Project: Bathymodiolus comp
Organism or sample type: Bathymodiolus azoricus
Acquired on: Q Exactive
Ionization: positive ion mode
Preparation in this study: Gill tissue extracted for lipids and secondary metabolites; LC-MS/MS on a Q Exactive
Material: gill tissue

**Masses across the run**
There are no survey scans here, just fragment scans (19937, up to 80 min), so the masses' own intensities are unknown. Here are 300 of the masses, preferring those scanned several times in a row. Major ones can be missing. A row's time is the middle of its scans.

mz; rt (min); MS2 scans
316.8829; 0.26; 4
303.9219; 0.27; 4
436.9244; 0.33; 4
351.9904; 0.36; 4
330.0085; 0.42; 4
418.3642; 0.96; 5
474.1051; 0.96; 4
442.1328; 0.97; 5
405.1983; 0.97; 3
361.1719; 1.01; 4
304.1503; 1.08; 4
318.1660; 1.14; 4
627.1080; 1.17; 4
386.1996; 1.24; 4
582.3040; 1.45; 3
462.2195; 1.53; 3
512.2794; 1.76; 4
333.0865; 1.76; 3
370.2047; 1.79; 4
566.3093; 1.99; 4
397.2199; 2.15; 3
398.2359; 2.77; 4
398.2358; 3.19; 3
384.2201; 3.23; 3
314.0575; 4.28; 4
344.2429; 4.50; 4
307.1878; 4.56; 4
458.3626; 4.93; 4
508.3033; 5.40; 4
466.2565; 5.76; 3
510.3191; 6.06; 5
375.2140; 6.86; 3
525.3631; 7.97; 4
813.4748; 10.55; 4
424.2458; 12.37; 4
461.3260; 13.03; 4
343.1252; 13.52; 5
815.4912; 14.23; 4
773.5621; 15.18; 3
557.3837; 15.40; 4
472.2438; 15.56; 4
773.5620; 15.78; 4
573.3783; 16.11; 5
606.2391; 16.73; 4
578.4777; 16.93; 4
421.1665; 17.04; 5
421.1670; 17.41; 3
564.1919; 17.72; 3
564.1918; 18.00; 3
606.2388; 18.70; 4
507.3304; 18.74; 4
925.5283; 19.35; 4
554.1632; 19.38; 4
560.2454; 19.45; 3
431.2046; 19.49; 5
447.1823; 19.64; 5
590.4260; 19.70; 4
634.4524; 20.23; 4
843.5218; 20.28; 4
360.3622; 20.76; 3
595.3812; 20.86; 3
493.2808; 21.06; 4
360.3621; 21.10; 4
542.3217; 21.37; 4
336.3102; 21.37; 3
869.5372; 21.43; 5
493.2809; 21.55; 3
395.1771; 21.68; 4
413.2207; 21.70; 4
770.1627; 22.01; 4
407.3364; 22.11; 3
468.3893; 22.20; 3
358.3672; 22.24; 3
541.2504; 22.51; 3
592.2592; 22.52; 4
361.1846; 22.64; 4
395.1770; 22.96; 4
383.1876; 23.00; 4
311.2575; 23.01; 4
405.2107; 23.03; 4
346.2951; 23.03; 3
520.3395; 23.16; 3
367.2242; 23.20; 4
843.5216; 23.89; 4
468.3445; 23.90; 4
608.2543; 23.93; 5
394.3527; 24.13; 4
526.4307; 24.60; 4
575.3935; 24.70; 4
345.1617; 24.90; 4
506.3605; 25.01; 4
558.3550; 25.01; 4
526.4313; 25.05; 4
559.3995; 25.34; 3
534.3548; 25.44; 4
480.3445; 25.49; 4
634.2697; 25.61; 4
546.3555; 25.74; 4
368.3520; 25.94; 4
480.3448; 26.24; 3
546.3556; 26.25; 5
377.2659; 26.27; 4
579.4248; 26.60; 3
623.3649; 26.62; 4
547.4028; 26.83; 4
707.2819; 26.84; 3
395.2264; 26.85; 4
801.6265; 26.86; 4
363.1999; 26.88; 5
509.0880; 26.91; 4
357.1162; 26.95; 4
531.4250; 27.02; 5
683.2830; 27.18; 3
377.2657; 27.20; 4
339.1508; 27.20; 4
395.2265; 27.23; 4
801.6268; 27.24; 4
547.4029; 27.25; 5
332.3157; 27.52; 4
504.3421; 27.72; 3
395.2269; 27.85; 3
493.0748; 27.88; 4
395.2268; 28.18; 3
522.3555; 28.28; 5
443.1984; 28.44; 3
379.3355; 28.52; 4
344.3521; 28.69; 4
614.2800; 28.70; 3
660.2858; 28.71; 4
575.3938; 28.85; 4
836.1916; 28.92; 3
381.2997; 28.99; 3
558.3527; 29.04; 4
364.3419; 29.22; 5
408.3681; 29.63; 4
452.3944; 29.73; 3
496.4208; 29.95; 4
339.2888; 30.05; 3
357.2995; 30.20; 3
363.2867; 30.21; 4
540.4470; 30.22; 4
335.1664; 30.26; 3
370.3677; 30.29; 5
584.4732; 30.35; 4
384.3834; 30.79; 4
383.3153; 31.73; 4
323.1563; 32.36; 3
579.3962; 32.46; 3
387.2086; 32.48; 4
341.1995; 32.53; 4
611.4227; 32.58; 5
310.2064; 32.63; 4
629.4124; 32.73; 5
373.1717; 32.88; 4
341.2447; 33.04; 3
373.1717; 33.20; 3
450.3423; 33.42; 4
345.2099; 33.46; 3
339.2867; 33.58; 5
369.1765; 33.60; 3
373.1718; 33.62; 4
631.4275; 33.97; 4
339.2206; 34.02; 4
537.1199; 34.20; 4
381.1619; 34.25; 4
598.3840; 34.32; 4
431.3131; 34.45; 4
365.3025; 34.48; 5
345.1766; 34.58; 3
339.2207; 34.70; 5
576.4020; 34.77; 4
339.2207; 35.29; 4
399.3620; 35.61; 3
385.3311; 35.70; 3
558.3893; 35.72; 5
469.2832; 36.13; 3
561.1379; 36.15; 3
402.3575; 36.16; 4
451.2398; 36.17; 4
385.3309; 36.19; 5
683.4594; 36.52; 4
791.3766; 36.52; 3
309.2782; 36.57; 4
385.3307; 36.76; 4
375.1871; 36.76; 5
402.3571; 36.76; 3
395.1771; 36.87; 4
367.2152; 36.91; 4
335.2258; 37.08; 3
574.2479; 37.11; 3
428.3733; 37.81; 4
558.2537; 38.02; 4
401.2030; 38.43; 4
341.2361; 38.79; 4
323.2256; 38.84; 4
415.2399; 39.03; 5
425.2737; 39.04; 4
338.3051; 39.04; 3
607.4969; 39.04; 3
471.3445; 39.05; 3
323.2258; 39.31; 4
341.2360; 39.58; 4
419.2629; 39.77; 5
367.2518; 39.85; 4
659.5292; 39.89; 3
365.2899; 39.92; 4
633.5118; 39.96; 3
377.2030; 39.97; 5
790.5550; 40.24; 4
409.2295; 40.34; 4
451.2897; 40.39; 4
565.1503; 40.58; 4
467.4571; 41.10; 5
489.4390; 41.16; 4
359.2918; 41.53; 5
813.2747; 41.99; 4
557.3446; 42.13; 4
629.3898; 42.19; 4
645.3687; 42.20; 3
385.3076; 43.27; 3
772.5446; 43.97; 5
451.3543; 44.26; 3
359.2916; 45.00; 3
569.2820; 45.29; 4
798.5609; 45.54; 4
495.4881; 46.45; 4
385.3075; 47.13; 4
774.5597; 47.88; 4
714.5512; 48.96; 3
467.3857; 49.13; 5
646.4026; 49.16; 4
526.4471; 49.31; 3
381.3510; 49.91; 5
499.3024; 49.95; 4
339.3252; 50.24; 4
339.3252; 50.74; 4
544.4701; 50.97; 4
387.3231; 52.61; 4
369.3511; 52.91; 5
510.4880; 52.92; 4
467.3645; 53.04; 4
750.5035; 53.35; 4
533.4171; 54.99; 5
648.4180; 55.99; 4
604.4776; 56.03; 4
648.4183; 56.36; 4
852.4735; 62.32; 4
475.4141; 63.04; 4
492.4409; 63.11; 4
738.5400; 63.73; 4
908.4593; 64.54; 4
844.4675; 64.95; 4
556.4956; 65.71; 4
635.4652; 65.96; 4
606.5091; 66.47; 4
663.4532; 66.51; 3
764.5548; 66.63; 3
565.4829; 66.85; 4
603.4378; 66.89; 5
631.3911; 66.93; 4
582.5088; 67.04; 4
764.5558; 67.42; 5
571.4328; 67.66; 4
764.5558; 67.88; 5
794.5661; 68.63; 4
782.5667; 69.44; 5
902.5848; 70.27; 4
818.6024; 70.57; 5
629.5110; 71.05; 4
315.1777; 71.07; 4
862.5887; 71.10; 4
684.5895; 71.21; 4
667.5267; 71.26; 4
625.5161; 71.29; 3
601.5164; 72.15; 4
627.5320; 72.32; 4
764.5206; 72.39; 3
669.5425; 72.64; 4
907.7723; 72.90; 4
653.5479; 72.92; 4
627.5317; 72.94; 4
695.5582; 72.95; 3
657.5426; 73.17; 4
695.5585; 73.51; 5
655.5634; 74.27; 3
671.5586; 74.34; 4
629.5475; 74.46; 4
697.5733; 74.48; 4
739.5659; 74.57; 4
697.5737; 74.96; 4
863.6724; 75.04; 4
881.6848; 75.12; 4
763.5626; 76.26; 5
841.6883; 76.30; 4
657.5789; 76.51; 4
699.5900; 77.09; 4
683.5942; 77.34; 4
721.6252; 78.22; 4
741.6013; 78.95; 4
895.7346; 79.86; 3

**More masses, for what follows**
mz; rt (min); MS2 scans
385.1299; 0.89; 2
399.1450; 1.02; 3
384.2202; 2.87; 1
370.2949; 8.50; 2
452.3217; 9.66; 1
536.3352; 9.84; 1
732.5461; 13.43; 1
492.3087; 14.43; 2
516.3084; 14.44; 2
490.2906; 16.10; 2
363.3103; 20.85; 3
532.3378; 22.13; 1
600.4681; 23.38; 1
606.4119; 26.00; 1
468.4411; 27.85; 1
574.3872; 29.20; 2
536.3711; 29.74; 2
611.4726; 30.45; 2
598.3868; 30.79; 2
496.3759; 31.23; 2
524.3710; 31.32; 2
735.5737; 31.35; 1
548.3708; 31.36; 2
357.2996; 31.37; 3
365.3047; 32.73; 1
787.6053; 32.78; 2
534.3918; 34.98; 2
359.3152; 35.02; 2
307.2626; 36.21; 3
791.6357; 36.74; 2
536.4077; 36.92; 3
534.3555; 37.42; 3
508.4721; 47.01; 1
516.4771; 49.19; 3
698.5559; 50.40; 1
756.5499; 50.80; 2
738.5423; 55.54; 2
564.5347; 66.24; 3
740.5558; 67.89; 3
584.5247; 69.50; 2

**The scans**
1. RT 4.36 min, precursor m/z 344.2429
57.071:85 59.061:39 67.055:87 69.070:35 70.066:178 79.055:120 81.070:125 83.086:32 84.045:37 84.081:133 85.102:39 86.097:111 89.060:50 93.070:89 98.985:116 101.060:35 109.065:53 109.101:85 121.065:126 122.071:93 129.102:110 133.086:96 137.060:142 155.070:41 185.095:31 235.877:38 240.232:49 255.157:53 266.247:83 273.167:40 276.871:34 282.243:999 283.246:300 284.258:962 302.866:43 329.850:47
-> [M+H]+ of C18H33NO5; a weak lead is N-Myristoyl Aspartic acid, CCCCCCCCCCCCCC(=O)NC(CC(=O)O)C(=O)O or something close to it. Estimated probability 0.50.
Fragment ions: 282.243 = C17H32NO2+ loss of CH2O3 | 155.070 = C8H11O3+ loss of C10H23NO2 | 137.060 = C8H9O2+ | 121.065 = C8H9O+ | 109.101 = C8H13+ | 109.065 = C7H9O+ | 93.070 = C7H9+ | 86.097 = C5H12N+ | 84.081 = C5H10N+ | 81.070 = C6H9+ | 79.055 = C6H7+ | 70.066 = C4H8N+ | 67.055 = C5H7+ | 57.071 = C4H9+
Structure candidates for C18H33NO5 [M+H]+, most likely first: N-Myristoyl Aspartic acid, CCCCCCCCCCCCCC(=O)NC(CC(=O)O)C(=O)O (23%) | 2-[carboxymethyl(tetradecanoyl)amino]acetic acid, CCCCCCCCCCCCCC(=O)N(CC(=O)O)CC(=O)O (6%) | something else (71%)

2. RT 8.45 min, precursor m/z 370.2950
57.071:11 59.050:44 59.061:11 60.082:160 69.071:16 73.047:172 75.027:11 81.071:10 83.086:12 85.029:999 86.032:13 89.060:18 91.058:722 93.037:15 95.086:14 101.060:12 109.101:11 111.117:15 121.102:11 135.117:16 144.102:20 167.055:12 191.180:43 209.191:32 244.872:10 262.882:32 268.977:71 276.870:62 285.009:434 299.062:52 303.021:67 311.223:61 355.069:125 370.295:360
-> Level 3: CAR 14:1 | C21H39NO4 | [M+H]+. The chain is known only by its carbons and double bonds.
Fragment ions: 370.295 = C21H40NO4+ precursor | 311.223 = C18H31O4+ loss of C3H9N | 191.180 = C14H23+ loss of C7H17NO4 | 85.029 = C4H5O2+ | 60.082 = C3H10N+ | 59.050 = C3H7O+

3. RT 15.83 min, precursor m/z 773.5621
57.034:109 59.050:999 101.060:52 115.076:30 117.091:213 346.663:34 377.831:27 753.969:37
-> [M+H]+ of C39H80O14, probably CC(O)COC(C)COC(C)COC(C)COC(C)COC(C)COC(C)COC(C)COC(C)COC(C)COC(C)COC(C)COC(C)CO. Estimated probability 0.77.
Fragment ions: 117.091 = C6H13O2+ | 101.060 = C5H9O2+ | 59.050 = C3H7O+ | 57.034 = C3H5O+
Structure candidates for C39H80O14 [M+H]+, most likely first: CC(O)COC(C)COC(C)COC(C)COC(C)COC(C)COC(C)COC(C)COC(C)COC(C)COC(C)COC(C)COC(C)CO (77%) | something else (23%)

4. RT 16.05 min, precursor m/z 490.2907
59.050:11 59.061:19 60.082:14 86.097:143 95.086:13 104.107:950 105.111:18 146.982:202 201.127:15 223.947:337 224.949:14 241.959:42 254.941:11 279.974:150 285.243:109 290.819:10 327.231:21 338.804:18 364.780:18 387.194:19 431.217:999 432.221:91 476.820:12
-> C22H46NO7P, seen as [M+Na]+: LPC 14:0.
Fragment ions: 431.217 = C19H37NaO7P+ loss of C3H9N | 285.243 = C17H33O3+ | 146.982 = C2H5NaO4P+ | 104.107 = C5H14NO+ | 86.097 = C5H12N+

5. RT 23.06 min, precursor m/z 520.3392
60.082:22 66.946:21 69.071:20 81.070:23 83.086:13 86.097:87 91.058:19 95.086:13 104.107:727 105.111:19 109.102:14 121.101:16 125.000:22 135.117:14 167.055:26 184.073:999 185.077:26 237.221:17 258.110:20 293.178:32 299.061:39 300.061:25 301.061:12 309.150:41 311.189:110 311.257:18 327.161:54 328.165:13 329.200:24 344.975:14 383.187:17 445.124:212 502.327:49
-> Level 3: LPC 18:2 | C26H50NO7P | [M+H]+.
Fragment ions: 184.073 = C5H15NO4P+ | 104.107 = C5H14NO+ | 86.097 = C5H12N+

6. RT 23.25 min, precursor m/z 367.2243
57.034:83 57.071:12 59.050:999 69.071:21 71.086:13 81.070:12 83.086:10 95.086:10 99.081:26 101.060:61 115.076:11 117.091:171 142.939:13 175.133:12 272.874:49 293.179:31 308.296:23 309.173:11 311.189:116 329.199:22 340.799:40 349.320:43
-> Probably MG 16:1, C19H36O4, as [M+K]+. Another ion of the same compound would help confirm this. Estimated probability 0.82.
Fragment ions: 117.091 = C6H13O2+ | 101.060 = C5H9O2+ | 59.050 = C3H7O+ | 57.034 = C3H5O+

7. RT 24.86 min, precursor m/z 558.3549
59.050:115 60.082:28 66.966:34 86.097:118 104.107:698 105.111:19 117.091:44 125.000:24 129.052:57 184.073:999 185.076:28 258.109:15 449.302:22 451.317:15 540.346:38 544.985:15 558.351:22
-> Lipid: LPC 21:4 (C29H52NO7P, [M+H]+).
Fragment ions: 558.351 = C29H53NO7P+ precursor | 184.073 = C5H15NO4P+ | 117.091 = C6H13O2+ | 104.107 = C5H14NO+ | 86.097 = C5H12N+ | 59.050 = C3H7O+

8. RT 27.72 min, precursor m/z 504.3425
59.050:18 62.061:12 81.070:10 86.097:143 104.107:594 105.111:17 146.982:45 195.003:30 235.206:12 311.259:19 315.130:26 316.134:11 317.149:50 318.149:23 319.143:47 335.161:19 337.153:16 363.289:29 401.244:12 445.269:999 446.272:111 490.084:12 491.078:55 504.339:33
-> A weak lead: LPC O-16:0, C24H52NO6P, [M+Na]+. Estimated probability 0.63.
Fragment ions: 504.339 = C24H52NNaO6P+ precursor | 445.269 = C21H43NaO6P+ loss of C3H9N | 317.149 = C13H27NaO5P+ loss of C11H25NO | 146.982 = C2H5NaO4P+ | 104.107 = C5H14NO+ | 86.097 = C5H12N+

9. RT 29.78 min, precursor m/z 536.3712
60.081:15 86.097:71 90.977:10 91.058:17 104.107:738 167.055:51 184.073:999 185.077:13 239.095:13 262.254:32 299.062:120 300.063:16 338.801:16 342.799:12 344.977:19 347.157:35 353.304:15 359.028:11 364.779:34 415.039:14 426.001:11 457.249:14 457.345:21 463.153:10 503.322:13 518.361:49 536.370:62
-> Fragments are those of a lysophosphatidylcholine. Mass fits LPC 19:1, C27H54NO7P, as [M+H]+. Double-bond position and branching are not determined.
Fragment ions: 536.370 = C27H55NO7P+ precursor | 518.361 = C27H53NO6P+ loss of H2O | 184.073 = C5H15NO4P+ | 104.107 = C5H14NO+ | 86.097 = C5H12N+

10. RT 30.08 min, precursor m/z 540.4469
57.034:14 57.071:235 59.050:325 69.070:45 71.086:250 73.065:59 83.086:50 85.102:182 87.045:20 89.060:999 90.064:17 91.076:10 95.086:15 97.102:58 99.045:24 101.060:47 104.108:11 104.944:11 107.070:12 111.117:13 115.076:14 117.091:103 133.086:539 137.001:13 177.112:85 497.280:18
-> [M+NH4]+ of C28H58O8; a weak lead is CCCCCCCCCCCCCCOCCOCCOCCOCCOCCOCCOCCO or something close to it. Estimated probability 0.52.
Fragment ions: 117.091 = C6H13O2+ | 101.060 = C5H9O2+ | 97.102 = C7H13+ | 85.102 = C6H13+ | 83.086 = C6H11+ | 73.065 = C4H9O+ | 71.086 = C5H11+ | 69.070 = C5H9+ | 59.050 = C3H7O+ | 57.071 = C4H9+
Structure candidates for C28H58O8 [M+NH4]+, most likely first: CCCCCCCCCCCCCCOCCOCCOCCOCCOCCOCCOCCO (29%) | CCCCCCCCCCCCOCC(C)OCC(C)OCCOCCOCCOCCOCCO (17%) | CCCCCCCCCCCCCOCC(C)OCCOCCOCCOCCOCCOCCO (10%) | something else (44%)

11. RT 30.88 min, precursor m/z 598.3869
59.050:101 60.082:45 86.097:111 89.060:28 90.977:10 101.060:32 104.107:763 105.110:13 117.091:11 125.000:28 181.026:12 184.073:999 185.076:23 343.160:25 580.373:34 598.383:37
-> Lipid: LPC 24:5 (C32H56NO7P, [M+H]+).
Fragment ions: 598.383 = C32H57NO7P+ precursor | 184.073 = C5H15NO4P+ | 104.107 = C5H14NO+ | 86.097 = C5H12N+ | 60.082 = C3H10N+ | 59.050 = C3H7O+

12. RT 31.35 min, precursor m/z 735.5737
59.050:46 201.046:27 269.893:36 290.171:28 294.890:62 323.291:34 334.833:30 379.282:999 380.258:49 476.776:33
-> Probably MG 18:1, C21H40O4, as [2M+Na]+. Another ion of the same compound would help confirm this. Estimated probability 0.89.
Fragment ions: 379.282 = C21H40NaO4+ | 59.050 = C3H7O+

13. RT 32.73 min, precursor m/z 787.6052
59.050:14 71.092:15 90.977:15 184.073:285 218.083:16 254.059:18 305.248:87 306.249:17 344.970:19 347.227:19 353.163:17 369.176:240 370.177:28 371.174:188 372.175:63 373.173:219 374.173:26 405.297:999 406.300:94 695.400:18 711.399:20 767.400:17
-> A weak lead: MG 20:2, C23H42O4, [2M+Na]+. Another ion of the same compound would help confirm this. Estimated probability 0.52.
Fragment ions: 405.297 = C23H42NaO4+ | 305.248 = C20H33O2+

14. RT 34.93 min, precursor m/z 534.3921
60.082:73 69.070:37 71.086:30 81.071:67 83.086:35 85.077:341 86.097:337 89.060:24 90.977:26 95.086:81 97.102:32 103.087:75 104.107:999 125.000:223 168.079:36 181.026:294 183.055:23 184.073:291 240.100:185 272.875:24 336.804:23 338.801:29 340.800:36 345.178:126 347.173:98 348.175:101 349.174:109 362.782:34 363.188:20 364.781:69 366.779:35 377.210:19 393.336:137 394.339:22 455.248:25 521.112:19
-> A weak lead: LPC O-20:2, C28H56NO6P, [M+H]+. Estimated probability 0.63.
Fragment ions: 240.100 = C8H19NO5P+ | 184.073 = C5H15NO4P+ | 181.026 = C5H10O5P+ | 125.000 = C2H6O4P+ | 104.107 = C5H14NO+ | 95.086 = C7H11+ | 86.097 = C5H12N+ | 81.071 = C6H9+ | 60.082 = C3H10N+

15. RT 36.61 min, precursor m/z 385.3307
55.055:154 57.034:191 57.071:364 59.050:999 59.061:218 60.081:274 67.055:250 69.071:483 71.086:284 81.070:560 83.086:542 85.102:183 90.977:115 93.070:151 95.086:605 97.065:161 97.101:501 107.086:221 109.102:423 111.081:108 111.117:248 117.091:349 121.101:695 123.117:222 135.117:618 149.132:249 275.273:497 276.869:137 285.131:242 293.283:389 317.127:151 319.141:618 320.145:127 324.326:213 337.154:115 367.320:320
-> [M+H]+ of MG 20:1, C23H44O4. Estimated probability 0.94.
Fragment ions: 367.320 = C23H43O3+ loss of H2O | 275.273 = C20H35+ | 149.132 = C11H17+ | 135.117 = C10H15+ | 123.117 = C9H15+ | 121.101 = C9H13+ | 117.091 = C6H13O2+ | 111.117 = C8H15+ | 111.081 = C7H11O+ | 109.102 = C8H13+ | 107.086 = C8H11+ | 97.101 = C7H13+ | 97.065 = C6H9O+ | 95.086 = C7H11+ | 93.070 = C7H9+ | 85.102 = C6H13+ | 83.086 = C6H11+ | 81.070 = C6H9+ | 71.086 = C5H11+ | 69.071 = C5H9+ | 67.055 = C5H7+ | 59.050 = C3H7O+ | 57.071 = C4H9+ | 57.034 = C3H5O+ | 55.055 = C4H7+

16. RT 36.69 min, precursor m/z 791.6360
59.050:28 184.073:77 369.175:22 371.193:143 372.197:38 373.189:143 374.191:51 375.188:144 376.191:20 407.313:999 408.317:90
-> Elutes with scan 15, and the two masses fit one molecule, C23H44O4, as [M+H]+ there and [2M+Na]+ here. Probably MG 20:1, C23H44O4, as [2M+Na]+. Another ion of the same compound would help confirm this. Estimated probability 0.87.
Fragment ions: 407.313 = C23H44NaO4+

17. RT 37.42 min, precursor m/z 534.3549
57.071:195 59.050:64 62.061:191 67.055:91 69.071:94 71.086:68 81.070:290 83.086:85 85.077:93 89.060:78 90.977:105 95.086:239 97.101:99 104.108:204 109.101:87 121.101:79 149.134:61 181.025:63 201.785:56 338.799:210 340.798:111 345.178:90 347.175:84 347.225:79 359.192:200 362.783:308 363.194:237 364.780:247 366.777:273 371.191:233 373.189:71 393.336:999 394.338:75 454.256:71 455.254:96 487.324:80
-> Level 3: LPE 22:2 | C27H52NO7P | [M+H]+.
Fragment ions: 393.336 = C25H45O3+ loss of C2H8NO4P | 363.194 = C17H32O6P+ loss of C10H21NO | 149.134 = C11H17+ | 121.101 = C9H13+ | 109.101 = C8H13+ | 97.101 = C7H13+ | 95.086 = C7H11+ | 83.086 = C6H11+ | 81.070 = C6H9+ | 71.086 = C5H11+ | 69.071 = C5H9+ | 67.055 = C5H7+ | 62.061 = C2H8NO+ | 59.050 = C3H7O+ | 57.071 = C4H9+

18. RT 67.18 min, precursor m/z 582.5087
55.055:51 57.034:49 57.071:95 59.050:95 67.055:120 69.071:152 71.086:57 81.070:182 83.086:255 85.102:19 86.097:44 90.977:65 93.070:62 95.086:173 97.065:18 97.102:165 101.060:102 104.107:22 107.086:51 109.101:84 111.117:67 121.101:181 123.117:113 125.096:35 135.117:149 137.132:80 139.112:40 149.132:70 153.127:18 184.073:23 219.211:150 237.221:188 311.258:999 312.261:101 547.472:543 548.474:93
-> The fragments point to diacylglycerol: DG 16:1_16:1, C35H64O5, [M+NH4]+. Double-bond positions are not determined.
Fragment ions: 547.472 = C35H63O4+ loss of H2O + NH3 | 237.221 = C16H29O+ | 219.211 = C16H27+ | 149.132 = C11H17+ | 137.132 = C10H17+ | 135.117 = C10H15+ | 123.117 = C9H15+ | 121.101 = C9H13+ | 111.117 = C8H15+ | 109.101 = C8H13+ | 107.086 = C8H11+ | 101.060 = C5H9O2+ | 97.102 = C7H13+ | 95.086 = C7H11+ | 93.070 = C7H9+ | 83.086 = C6H11+ | 81.070 = C6H9+ | 71.086 = C5H11+ | 69.071 = C5H9+ | 67.055 = C5H7+ | 59.050 = C3H7O+ | 57.071 = C4H9+ | 57.034 = C3H5O+ | 55.055 = C4H7+

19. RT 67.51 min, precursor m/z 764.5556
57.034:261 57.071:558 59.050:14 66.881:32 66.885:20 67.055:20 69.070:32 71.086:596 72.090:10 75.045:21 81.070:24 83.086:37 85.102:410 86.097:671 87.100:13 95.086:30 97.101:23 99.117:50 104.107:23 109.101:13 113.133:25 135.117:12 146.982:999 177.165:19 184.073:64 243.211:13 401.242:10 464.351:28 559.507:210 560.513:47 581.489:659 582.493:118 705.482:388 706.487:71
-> [M+Na]+ of PC O-34:3, C42H80NO7P. Estimated probability 0.94.
Fragment ions: 559.507 = C35H68NaO3+ | 146.982 = C2H5NaO4P+ | 99.117 = C7H15+ | 86.097 = C5H12N+ | 85.102 = C6H13+ | 71.086 = C5H11+ | 57.071 = C4H9+ | 57.034 = C3H5O+

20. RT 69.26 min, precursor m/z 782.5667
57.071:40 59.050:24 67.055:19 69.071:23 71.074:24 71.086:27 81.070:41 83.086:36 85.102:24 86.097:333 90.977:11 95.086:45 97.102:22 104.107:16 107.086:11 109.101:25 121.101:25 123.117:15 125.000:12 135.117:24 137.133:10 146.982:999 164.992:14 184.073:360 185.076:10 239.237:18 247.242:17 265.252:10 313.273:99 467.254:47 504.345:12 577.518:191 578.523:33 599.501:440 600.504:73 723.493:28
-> [M+Na]+ of PC 34:1, C42H82NO8P. Estimated probability 0.93.
Fragment ions: 599.501 = C37H68NaO4+ loss of C5H14NO4P | 577.518 = C35H70NaO4+ | 467.254 = C23H41NaO6P+ | 146.982 = C2H5NaO4P+ | 95.086 = C7H11+ | 86.097 = C5H12N+ | 81.070 = C6H9+

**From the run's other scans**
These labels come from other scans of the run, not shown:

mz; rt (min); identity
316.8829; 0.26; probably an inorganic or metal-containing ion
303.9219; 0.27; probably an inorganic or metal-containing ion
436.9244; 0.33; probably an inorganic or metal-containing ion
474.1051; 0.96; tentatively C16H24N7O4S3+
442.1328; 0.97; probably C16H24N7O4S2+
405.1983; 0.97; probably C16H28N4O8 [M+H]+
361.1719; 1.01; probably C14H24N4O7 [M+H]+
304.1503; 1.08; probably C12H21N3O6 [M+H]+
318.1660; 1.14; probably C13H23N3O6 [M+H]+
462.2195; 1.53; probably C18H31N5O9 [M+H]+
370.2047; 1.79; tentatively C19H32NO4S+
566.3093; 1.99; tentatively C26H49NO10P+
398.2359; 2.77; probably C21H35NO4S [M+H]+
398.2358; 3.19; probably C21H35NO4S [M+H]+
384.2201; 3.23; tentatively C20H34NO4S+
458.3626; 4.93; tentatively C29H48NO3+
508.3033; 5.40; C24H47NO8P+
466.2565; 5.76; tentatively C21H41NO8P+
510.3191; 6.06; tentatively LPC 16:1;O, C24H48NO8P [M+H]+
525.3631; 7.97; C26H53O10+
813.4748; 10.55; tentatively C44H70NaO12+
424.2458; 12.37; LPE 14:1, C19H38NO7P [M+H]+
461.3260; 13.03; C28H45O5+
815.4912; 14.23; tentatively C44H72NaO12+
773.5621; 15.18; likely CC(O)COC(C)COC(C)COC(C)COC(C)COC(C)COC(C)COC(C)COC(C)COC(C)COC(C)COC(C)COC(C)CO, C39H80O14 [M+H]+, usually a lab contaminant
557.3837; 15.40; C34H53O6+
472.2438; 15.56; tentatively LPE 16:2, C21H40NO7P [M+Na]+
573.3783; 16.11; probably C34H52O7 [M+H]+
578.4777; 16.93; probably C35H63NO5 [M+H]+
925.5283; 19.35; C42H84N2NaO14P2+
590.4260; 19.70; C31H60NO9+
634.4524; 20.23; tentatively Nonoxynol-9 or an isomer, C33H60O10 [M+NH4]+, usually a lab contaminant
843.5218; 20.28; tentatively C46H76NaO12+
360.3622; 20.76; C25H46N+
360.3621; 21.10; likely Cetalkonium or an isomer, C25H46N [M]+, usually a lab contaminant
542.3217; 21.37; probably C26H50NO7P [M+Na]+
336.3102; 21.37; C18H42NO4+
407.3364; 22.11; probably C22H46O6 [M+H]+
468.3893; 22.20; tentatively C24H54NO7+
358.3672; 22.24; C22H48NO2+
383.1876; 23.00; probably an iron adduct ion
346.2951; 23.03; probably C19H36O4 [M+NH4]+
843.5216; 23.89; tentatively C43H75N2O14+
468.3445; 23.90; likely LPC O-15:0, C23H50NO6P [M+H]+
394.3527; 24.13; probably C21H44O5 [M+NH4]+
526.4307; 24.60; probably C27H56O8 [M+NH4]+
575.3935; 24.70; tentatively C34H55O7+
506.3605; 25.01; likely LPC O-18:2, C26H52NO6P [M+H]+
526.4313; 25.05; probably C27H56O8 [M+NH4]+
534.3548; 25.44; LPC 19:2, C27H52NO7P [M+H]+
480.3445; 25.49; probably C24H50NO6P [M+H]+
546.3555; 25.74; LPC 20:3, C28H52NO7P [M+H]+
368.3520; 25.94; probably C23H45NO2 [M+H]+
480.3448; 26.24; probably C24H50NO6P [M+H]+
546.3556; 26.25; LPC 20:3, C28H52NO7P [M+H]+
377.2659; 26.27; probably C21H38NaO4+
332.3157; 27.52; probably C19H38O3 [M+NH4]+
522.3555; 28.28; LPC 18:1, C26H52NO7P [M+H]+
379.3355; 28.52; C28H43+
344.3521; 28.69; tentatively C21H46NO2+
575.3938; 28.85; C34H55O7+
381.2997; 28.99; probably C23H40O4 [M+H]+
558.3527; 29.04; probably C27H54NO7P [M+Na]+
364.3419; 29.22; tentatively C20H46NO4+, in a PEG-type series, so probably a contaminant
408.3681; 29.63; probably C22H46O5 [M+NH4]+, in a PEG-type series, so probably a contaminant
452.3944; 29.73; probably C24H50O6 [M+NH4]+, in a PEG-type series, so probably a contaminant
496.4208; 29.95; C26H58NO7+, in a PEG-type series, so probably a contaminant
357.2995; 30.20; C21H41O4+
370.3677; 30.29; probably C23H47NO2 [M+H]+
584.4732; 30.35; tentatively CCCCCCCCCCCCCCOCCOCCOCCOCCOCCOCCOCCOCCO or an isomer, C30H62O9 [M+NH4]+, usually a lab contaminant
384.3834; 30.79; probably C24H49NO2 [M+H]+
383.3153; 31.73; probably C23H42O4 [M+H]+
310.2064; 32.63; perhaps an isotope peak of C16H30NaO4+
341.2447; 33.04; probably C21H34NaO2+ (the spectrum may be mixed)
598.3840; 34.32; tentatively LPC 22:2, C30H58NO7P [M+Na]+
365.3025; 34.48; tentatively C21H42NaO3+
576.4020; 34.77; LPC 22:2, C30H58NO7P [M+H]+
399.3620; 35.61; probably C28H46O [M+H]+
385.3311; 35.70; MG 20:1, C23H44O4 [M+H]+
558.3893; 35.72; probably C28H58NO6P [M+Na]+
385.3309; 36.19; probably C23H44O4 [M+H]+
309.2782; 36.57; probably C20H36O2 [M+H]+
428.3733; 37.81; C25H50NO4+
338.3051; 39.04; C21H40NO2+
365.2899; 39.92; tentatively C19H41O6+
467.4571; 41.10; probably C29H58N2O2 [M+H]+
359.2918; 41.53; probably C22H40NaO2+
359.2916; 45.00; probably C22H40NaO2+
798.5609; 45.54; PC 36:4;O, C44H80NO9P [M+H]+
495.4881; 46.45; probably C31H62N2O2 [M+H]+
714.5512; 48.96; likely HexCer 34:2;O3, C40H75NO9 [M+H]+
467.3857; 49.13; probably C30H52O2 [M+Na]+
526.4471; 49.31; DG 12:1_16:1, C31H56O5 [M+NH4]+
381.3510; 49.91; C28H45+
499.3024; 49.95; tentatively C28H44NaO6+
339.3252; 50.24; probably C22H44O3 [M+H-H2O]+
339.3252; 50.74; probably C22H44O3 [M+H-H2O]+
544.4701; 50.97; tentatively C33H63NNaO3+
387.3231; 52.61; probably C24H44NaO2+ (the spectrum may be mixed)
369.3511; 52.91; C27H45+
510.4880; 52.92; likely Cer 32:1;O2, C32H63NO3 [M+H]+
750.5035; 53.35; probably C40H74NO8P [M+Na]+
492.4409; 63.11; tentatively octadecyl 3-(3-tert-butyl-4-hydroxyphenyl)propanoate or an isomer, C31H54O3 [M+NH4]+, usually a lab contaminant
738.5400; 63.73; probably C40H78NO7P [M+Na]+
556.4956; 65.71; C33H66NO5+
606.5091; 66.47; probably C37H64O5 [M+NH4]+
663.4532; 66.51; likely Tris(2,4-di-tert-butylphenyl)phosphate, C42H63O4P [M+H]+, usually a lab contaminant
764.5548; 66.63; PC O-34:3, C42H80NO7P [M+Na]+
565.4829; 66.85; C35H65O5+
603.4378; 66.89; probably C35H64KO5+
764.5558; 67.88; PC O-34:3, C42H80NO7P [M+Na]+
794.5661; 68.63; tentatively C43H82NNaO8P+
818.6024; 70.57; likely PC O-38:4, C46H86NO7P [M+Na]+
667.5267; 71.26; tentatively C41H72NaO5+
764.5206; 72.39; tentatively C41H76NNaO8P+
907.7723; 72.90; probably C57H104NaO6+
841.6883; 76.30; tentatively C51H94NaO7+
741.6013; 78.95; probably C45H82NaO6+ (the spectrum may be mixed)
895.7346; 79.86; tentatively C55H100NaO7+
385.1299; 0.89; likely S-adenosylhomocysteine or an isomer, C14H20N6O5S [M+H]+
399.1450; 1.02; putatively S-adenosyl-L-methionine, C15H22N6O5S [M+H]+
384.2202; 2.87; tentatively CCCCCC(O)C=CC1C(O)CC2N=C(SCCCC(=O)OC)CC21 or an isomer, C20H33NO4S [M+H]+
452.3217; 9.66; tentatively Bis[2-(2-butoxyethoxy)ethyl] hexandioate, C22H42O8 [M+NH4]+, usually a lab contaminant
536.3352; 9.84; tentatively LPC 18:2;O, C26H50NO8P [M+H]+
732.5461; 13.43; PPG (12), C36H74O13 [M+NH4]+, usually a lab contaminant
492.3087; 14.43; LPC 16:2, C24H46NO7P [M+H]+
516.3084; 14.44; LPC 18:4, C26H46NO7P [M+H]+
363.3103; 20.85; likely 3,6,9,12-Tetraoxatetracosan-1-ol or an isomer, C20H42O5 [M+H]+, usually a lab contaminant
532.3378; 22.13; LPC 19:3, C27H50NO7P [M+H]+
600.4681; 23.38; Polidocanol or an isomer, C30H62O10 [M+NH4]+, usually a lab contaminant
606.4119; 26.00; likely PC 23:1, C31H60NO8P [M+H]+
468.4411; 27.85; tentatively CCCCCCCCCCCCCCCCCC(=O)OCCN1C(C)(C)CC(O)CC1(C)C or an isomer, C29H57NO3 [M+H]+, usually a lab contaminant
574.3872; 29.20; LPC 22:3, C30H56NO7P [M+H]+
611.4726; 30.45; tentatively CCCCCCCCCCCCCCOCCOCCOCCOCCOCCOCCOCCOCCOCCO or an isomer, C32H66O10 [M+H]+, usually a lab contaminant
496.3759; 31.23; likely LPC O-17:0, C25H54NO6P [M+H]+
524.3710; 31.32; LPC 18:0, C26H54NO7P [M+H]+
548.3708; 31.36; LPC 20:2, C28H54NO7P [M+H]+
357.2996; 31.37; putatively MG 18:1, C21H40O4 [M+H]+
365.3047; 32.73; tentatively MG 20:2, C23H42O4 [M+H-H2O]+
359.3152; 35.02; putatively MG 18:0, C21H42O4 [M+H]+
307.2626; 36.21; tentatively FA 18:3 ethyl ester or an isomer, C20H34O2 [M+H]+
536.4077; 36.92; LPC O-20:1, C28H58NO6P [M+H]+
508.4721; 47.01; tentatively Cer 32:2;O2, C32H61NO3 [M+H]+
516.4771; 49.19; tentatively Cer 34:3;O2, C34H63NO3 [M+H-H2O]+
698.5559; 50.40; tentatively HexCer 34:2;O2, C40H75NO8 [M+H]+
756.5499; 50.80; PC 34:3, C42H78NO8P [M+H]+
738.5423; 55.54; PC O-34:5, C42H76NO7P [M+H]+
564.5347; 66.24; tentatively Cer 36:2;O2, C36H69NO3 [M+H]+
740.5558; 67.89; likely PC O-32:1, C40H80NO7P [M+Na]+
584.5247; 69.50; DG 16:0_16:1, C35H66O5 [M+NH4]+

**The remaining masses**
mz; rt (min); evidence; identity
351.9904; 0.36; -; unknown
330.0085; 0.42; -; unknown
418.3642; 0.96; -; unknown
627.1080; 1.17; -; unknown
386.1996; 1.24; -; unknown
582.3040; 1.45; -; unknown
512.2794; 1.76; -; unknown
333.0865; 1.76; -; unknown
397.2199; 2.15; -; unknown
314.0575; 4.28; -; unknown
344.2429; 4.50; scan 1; tentatively N-Myristoyl Aspartic acid or an isomer, C18H33NO5 [M+H]+
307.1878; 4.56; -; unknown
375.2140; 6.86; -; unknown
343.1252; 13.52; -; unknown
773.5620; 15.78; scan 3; likely CC(O)COC(C)COC(C)COC(C)COC(C)COC(C)COC(C)COC(C)COC(C)COC(C)COC(C)COC(C)COC(C)CO, C39H80O14 [M+H]+, usually a lab contaminant
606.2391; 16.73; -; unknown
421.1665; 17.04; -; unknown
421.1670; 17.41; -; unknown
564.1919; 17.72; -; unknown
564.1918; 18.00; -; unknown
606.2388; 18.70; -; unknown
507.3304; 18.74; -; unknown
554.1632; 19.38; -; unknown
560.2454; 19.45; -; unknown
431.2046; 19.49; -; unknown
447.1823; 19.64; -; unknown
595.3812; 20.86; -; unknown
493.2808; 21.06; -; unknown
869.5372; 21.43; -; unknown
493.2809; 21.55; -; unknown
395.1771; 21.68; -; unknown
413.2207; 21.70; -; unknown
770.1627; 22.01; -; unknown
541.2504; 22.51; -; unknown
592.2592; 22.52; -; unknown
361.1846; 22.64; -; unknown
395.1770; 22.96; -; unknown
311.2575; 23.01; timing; probably [M+H-H2O]+ of the molecule that gives 346.2951 (C19H36O4)
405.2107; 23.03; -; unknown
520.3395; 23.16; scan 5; LPC 18:2, C26H50NO7P [M+H]+
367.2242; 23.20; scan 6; likely MG 16:1, C19H36O4 [M+K]+
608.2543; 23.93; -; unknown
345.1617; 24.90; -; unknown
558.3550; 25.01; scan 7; LPC 21:4, C29H52NO7P [M+H]+
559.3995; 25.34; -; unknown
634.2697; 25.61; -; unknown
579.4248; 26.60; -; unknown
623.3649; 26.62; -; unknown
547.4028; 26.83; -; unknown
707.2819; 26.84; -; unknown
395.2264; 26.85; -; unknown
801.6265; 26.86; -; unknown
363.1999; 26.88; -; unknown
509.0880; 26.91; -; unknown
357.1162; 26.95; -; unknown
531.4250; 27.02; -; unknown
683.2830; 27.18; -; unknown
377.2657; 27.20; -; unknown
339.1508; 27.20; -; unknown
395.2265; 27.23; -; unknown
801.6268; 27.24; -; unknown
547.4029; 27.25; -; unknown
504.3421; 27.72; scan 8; tentatively LPC O-16:0, C24H52NO6P [M+Na]+
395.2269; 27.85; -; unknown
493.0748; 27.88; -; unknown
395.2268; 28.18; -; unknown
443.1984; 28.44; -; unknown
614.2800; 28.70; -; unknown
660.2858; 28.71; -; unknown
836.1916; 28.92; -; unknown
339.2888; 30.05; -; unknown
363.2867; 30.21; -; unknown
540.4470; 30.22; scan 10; tentatively CCCCCCCCCCCCCCOCCOCCOCCOCCOCCOCCOCCO or an isomer, C28H58O8 [M+NH4]+, usually a lab contaminant
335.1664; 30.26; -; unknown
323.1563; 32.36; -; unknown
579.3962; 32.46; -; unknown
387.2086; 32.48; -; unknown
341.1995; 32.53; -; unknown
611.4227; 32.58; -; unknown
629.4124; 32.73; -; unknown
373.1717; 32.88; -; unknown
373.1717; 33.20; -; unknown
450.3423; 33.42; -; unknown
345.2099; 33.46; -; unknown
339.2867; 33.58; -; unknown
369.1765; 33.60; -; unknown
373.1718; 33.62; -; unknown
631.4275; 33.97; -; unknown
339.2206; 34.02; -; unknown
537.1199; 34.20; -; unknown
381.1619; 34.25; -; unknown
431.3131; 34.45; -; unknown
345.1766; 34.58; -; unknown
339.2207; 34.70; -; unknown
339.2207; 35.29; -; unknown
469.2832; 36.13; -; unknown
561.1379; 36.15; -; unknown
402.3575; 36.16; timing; probably [M+NH4]+ of the molecule that gives 385.3309 (C23H44O4)
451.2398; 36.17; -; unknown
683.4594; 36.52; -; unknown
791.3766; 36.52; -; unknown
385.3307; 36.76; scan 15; MG 20:1, C23H44O4 [M+H]+
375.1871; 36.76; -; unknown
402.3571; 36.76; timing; probably [M+NH4]+ of the molecule that gives 385.3307 (MG 20:1)
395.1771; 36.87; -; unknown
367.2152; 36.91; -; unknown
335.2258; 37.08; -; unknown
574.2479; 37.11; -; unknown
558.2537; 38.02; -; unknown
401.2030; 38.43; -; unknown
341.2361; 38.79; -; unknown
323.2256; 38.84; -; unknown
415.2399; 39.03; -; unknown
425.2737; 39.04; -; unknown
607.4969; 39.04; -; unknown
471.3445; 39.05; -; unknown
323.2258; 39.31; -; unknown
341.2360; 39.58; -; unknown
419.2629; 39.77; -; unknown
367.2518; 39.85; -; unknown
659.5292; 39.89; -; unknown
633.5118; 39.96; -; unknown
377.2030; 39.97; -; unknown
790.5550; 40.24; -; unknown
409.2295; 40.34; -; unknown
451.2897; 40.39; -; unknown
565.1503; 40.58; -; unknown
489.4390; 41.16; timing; probably [M+Na]+ of the molecule that gives 467.4571 (C29H58N2O2)
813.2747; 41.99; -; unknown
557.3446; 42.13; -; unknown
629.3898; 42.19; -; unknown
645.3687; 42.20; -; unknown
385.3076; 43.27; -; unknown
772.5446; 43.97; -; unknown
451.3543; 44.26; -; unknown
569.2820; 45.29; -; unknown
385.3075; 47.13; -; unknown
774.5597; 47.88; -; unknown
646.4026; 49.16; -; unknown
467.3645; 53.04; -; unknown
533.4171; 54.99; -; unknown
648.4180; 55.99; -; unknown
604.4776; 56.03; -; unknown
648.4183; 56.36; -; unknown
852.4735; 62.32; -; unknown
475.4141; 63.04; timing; probably [M+H]+ of the molecule that gives 492.4409 (C31H54O3), usually a lab contaminant
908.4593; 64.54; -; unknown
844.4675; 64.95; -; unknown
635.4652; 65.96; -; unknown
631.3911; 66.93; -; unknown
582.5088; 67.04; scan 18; DG 16:1_16:1, C35H64O5 [M+NH4]+
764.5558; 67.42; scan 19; PC O-34:3, C42H80NO7P [M+Na]+
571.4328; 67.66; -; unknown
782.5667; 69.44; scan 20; PC 34:1, C42H82NO8P [M+Na]+
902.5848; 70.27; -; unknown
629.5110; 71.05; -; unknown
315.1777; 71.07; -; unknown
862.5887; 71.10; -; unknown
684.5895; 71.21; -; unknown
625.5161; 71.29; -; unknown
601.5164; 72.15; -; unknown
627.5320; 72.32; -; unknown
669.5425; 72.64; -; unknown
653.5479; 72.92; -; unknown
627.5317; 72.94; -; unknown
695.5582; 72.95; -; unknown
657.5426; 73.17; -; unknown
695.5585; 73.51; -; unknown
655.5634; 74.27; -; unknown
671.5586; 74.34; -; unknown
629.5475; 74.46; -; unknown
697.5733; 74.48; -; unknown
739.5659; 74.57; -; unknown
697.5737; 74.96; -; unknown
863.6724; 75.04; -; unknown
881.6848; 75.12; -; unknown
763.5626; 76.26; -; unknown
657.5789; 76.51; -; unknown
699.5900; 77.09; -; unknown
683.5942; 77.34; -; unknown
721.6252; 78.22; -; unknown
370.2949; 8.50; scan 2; CAR 14:1, C21H39NO4 [M+H]+
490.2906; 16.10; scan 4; putatively LPC 14:0, C22H46NO7P [M+Na]+
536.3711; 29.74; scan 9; LPC 19:1, C27H54NO7P [M+H]+
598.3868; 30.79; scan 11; LPC 24:5, C32H56NO7P [M+H]+
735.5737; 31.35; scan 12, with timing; probably [2M+Na]+ of the molecule that gives 357.2996 (putatively MG 18:1)
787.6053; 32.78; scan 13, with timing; probably [2M+Na]+ of the molecule that gives 365.3047 (tentatively MG 20:2)
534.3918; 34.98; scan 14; tentatively LPC O-20:2, C28H56NO6P [M+H]+
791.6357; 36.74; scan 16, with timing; probably [2M+Na]+ of the molecule that gives 385.3307 (MG 20:1)
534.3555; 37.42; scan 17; LPE 22:2, C27H52NO7P [M+H]+

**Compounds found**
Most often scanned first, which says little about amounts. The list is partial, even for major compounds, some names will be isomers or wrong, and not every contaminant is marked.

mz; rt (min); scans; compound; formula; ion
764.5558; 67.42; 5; PC O-34:3; C42H80NO7P; [M+Na]+
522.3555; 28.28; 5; LPC 18:1; C26H52NO7P; [M+H]+
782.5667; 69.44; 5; PC 34:1; C42H82NO8P; [M+Na]+
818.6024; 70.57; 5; likely PC O-38:4; C46H86NO7P; [M+Na]+
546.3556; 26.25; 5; LPC 20:3; C28H52NO7P; [M+H]+
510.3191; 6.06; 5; tentatively LPC 16:1;O; C24H48NO8P; [M+H]+
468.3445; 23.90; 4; likely LPC O-15:0; C23H50NO6P; [M+H]+
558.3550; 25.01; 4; LPC 21:4; C29H52NO7P; [M+H]+
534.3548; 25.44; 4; LPC 19:2; C27H52NO7P; [M+H]+
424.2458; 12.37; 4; LPE 14:1; C19H38NO7P; [M+H]+
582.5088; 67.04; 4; DG 16:1_16:1; C35H64O5; [M+NH4]+
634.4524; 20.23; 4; tentatively Nonoxynol-9 or an isomer, usually a lab contaminant; C33H60O10; [M+NH4]+
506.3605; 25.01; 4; likely LPC O-18:2; C26H52NO6P; [M+H]+
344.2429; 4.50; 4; tentatively N-Myristoyl Aspartic acid or an isomer; C18H33NO5; [M+H]+
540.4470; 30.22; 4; tentatively CCCCCCCCCCCCCCOCCOCCOCCOCCOCCOCCOCCO or an isomer, usually a lab contaminant; C28H58O8; [M+NH4]+
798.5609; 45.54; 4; PC 36:4;O; C44H80NO9P; [M+H]+
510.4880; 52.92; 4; likely Cer 32:1;O2; C32H63NO3; [M+H]+
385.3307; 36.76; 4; MG 20:1; C23H44O4; [M+H]+
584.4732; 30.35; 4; tentatively CCCCCCCCCCCCCCOCCOCCOCCOCCOCCOCCOCCOCCO or an isomer, usually a lab contaminant; C30H62O9; [M+NH4]+
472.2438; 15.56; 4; tentatively LPE 16:2; C21H40NO7P; [M+Na]+
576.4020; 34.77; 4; LPC 22:2; C30H58NO7P; [M+H]+
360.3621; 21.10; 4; likely Cetalkonium or an isomer, usually a lab contaminant; C25H46N; [M]+
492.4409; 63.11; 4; tentatively octadecyl 3-(3-tert-butyl-4-hydroxyphenyl)propanoate or an isomer, usually a lab contaminant; C31H54O3; [M+NH4]+
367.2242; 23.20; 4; likely MG 16:1; C19H36O4; [M+K]+
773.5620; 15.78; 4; likely CC(O)COC(C)COC(C)COC(C)COC(C)COC(C)COC(C)COC(C)COC(C)COC(C)COC(C)COC(C)COC(C)CO, usually a lab contaminant; C39H80O14; [M+H]+
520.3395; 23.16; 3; LPC 18:2; C26H50NO7P; [M+H]+
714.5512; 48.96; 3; likely HexCer 34:2;O3; C40H75NO9; [M+H]+
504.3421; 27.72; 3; tentatively LPC O-16:0; C24H52NO6P; [M+Na]+
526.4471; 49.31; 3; DG 12:1_16:1; C31H56O5; [M+NH4]+
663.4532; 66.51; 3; likely Tris(2,4-di-tert-butylphenyl)phosphate, usually a lab contaminant; C42H63O4P; [M+H]+
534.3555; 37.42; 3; LPE 22:2; C27H52NO7P; [M+H]+
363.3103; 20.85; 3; likely 3,6,9,12-Tetraoxatetracosan-1-ol or an isomer, usually a lab contaminant; C20H42O5; [M+H]+
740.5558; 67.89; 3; likely PC O-32:1; C40H80NO7P; [M+Na]+
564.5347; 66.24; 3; tentatively Cer 36:2;O2; C36H69NO3; [M+H]+
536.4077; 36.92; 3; LPC O-20:1; C28H58NO6P; [M+H]+
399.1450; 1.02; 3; putatively S-adenosyl-L-methionine; C15H22N6O5S; [M+H]+
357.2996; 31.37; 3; putatively MG 18:1; C21H40O4; [M+H]+
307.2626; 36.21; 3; tentatively FA 18:3 ethyl ester or an isomer; C20H34O2; [M+H]+
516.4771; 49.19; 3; tentatively Cer 34:3;O2; C34H63NO3; [M+H-H2O]+
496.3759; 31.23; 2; likely LPC O-17:0; C25H54NO6P; [M+H]+
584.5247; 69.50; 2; DG 16:0_16:1; C35H66O5; [M+NH4]+
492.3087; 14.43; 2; LPC 16:2; C24H46NO7P; [M+H]+
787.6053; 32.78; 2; tentatively MG 20:2; C23H42O4; probably [2M+Na]+
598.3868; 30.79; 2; LPC 24:5; C32H56NO7P; [M+H]+
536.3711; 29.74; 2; LPC 19:1; C27H54NO7P; [M+H]+
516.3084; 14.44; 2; LPC 18:4; C26H46NO7P; [M+H]+
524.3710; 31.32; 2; LPC 18:0; C26H54NO7P; [M+H]+
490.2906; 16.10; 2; putatively LPC 14:0; C22H46NO7P; [M+Na]+
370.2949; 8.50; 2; CAR 14:1; C21H39NO4; [M+H]+
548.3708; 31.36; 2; LPC 20:2; C28H54NO7P; [M+H]+
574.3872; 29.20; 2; LPC 22:3; C30H56NO7P; [M+H]+
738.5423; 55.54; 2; PC O-34:5; C42H76NO7P; [M+H]+
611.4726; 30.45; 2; tentatively CCCCCCCCCCCCCCOCCOCCOCCOCCOCCOCCOCCOCCOCCO or an isomer, usually a lab contaminant; C32H66O10; [M+H]+
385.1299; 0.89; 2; likely S-adenosylhomocysteine or an isomer; C14H20N6O5S; [M+H]+
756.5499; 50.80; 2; PC 34:3; C42H78NO8P; [M+H]+
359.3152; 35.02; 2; putatively MG 18:0; C21H42O4; [M+H]+
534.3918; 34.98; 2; tentatively LPC O-20:2; C28H56NO6P; [M+H]+
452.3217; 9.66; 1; tentatively Bis[2-(2-butoxyethoxy)ethyl] hexandioate, usually a lab contaminant; C22H42O8; [M+NH4]+
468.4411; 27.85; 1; tentatively CCCCCCCCCCCCCCCCCC(=O)OCCN1C(C)(C)CC(O)CC1(C)C or an isomer, usually a lab contaminant; C29H57NO3; [M+H]+
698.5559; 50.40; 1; tentatively HexCer 34:2;O2; C40H75NO8; [M+H]+
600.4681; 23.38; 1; Polidocanol or an isomer, usually a lab contaminant; C30H62O10; [M+NH4]+
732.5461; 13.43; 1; PPG (12), usually a lab contaminant; C36H74O13; [M+NH4]+
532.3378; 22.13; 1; LPC 19:3; C27H50NO7P; [M+H]+
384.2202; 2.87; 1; tentatively CCCCCC(O)C=CC1C(O)CC2N=C(SCCCC(=O)OC)CC21 or an isomer; C20H33NO4S; [M+H]+
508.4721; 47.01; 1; tentatively Cer 32:2;O2; C32H61NO3; [M+H]+
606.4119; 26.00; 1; likely PC 23:1; C31H60NO8P; [M+H]+
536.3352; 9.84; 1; tentatively LPC 18:2;O; C26H50NO8P; [M+H]+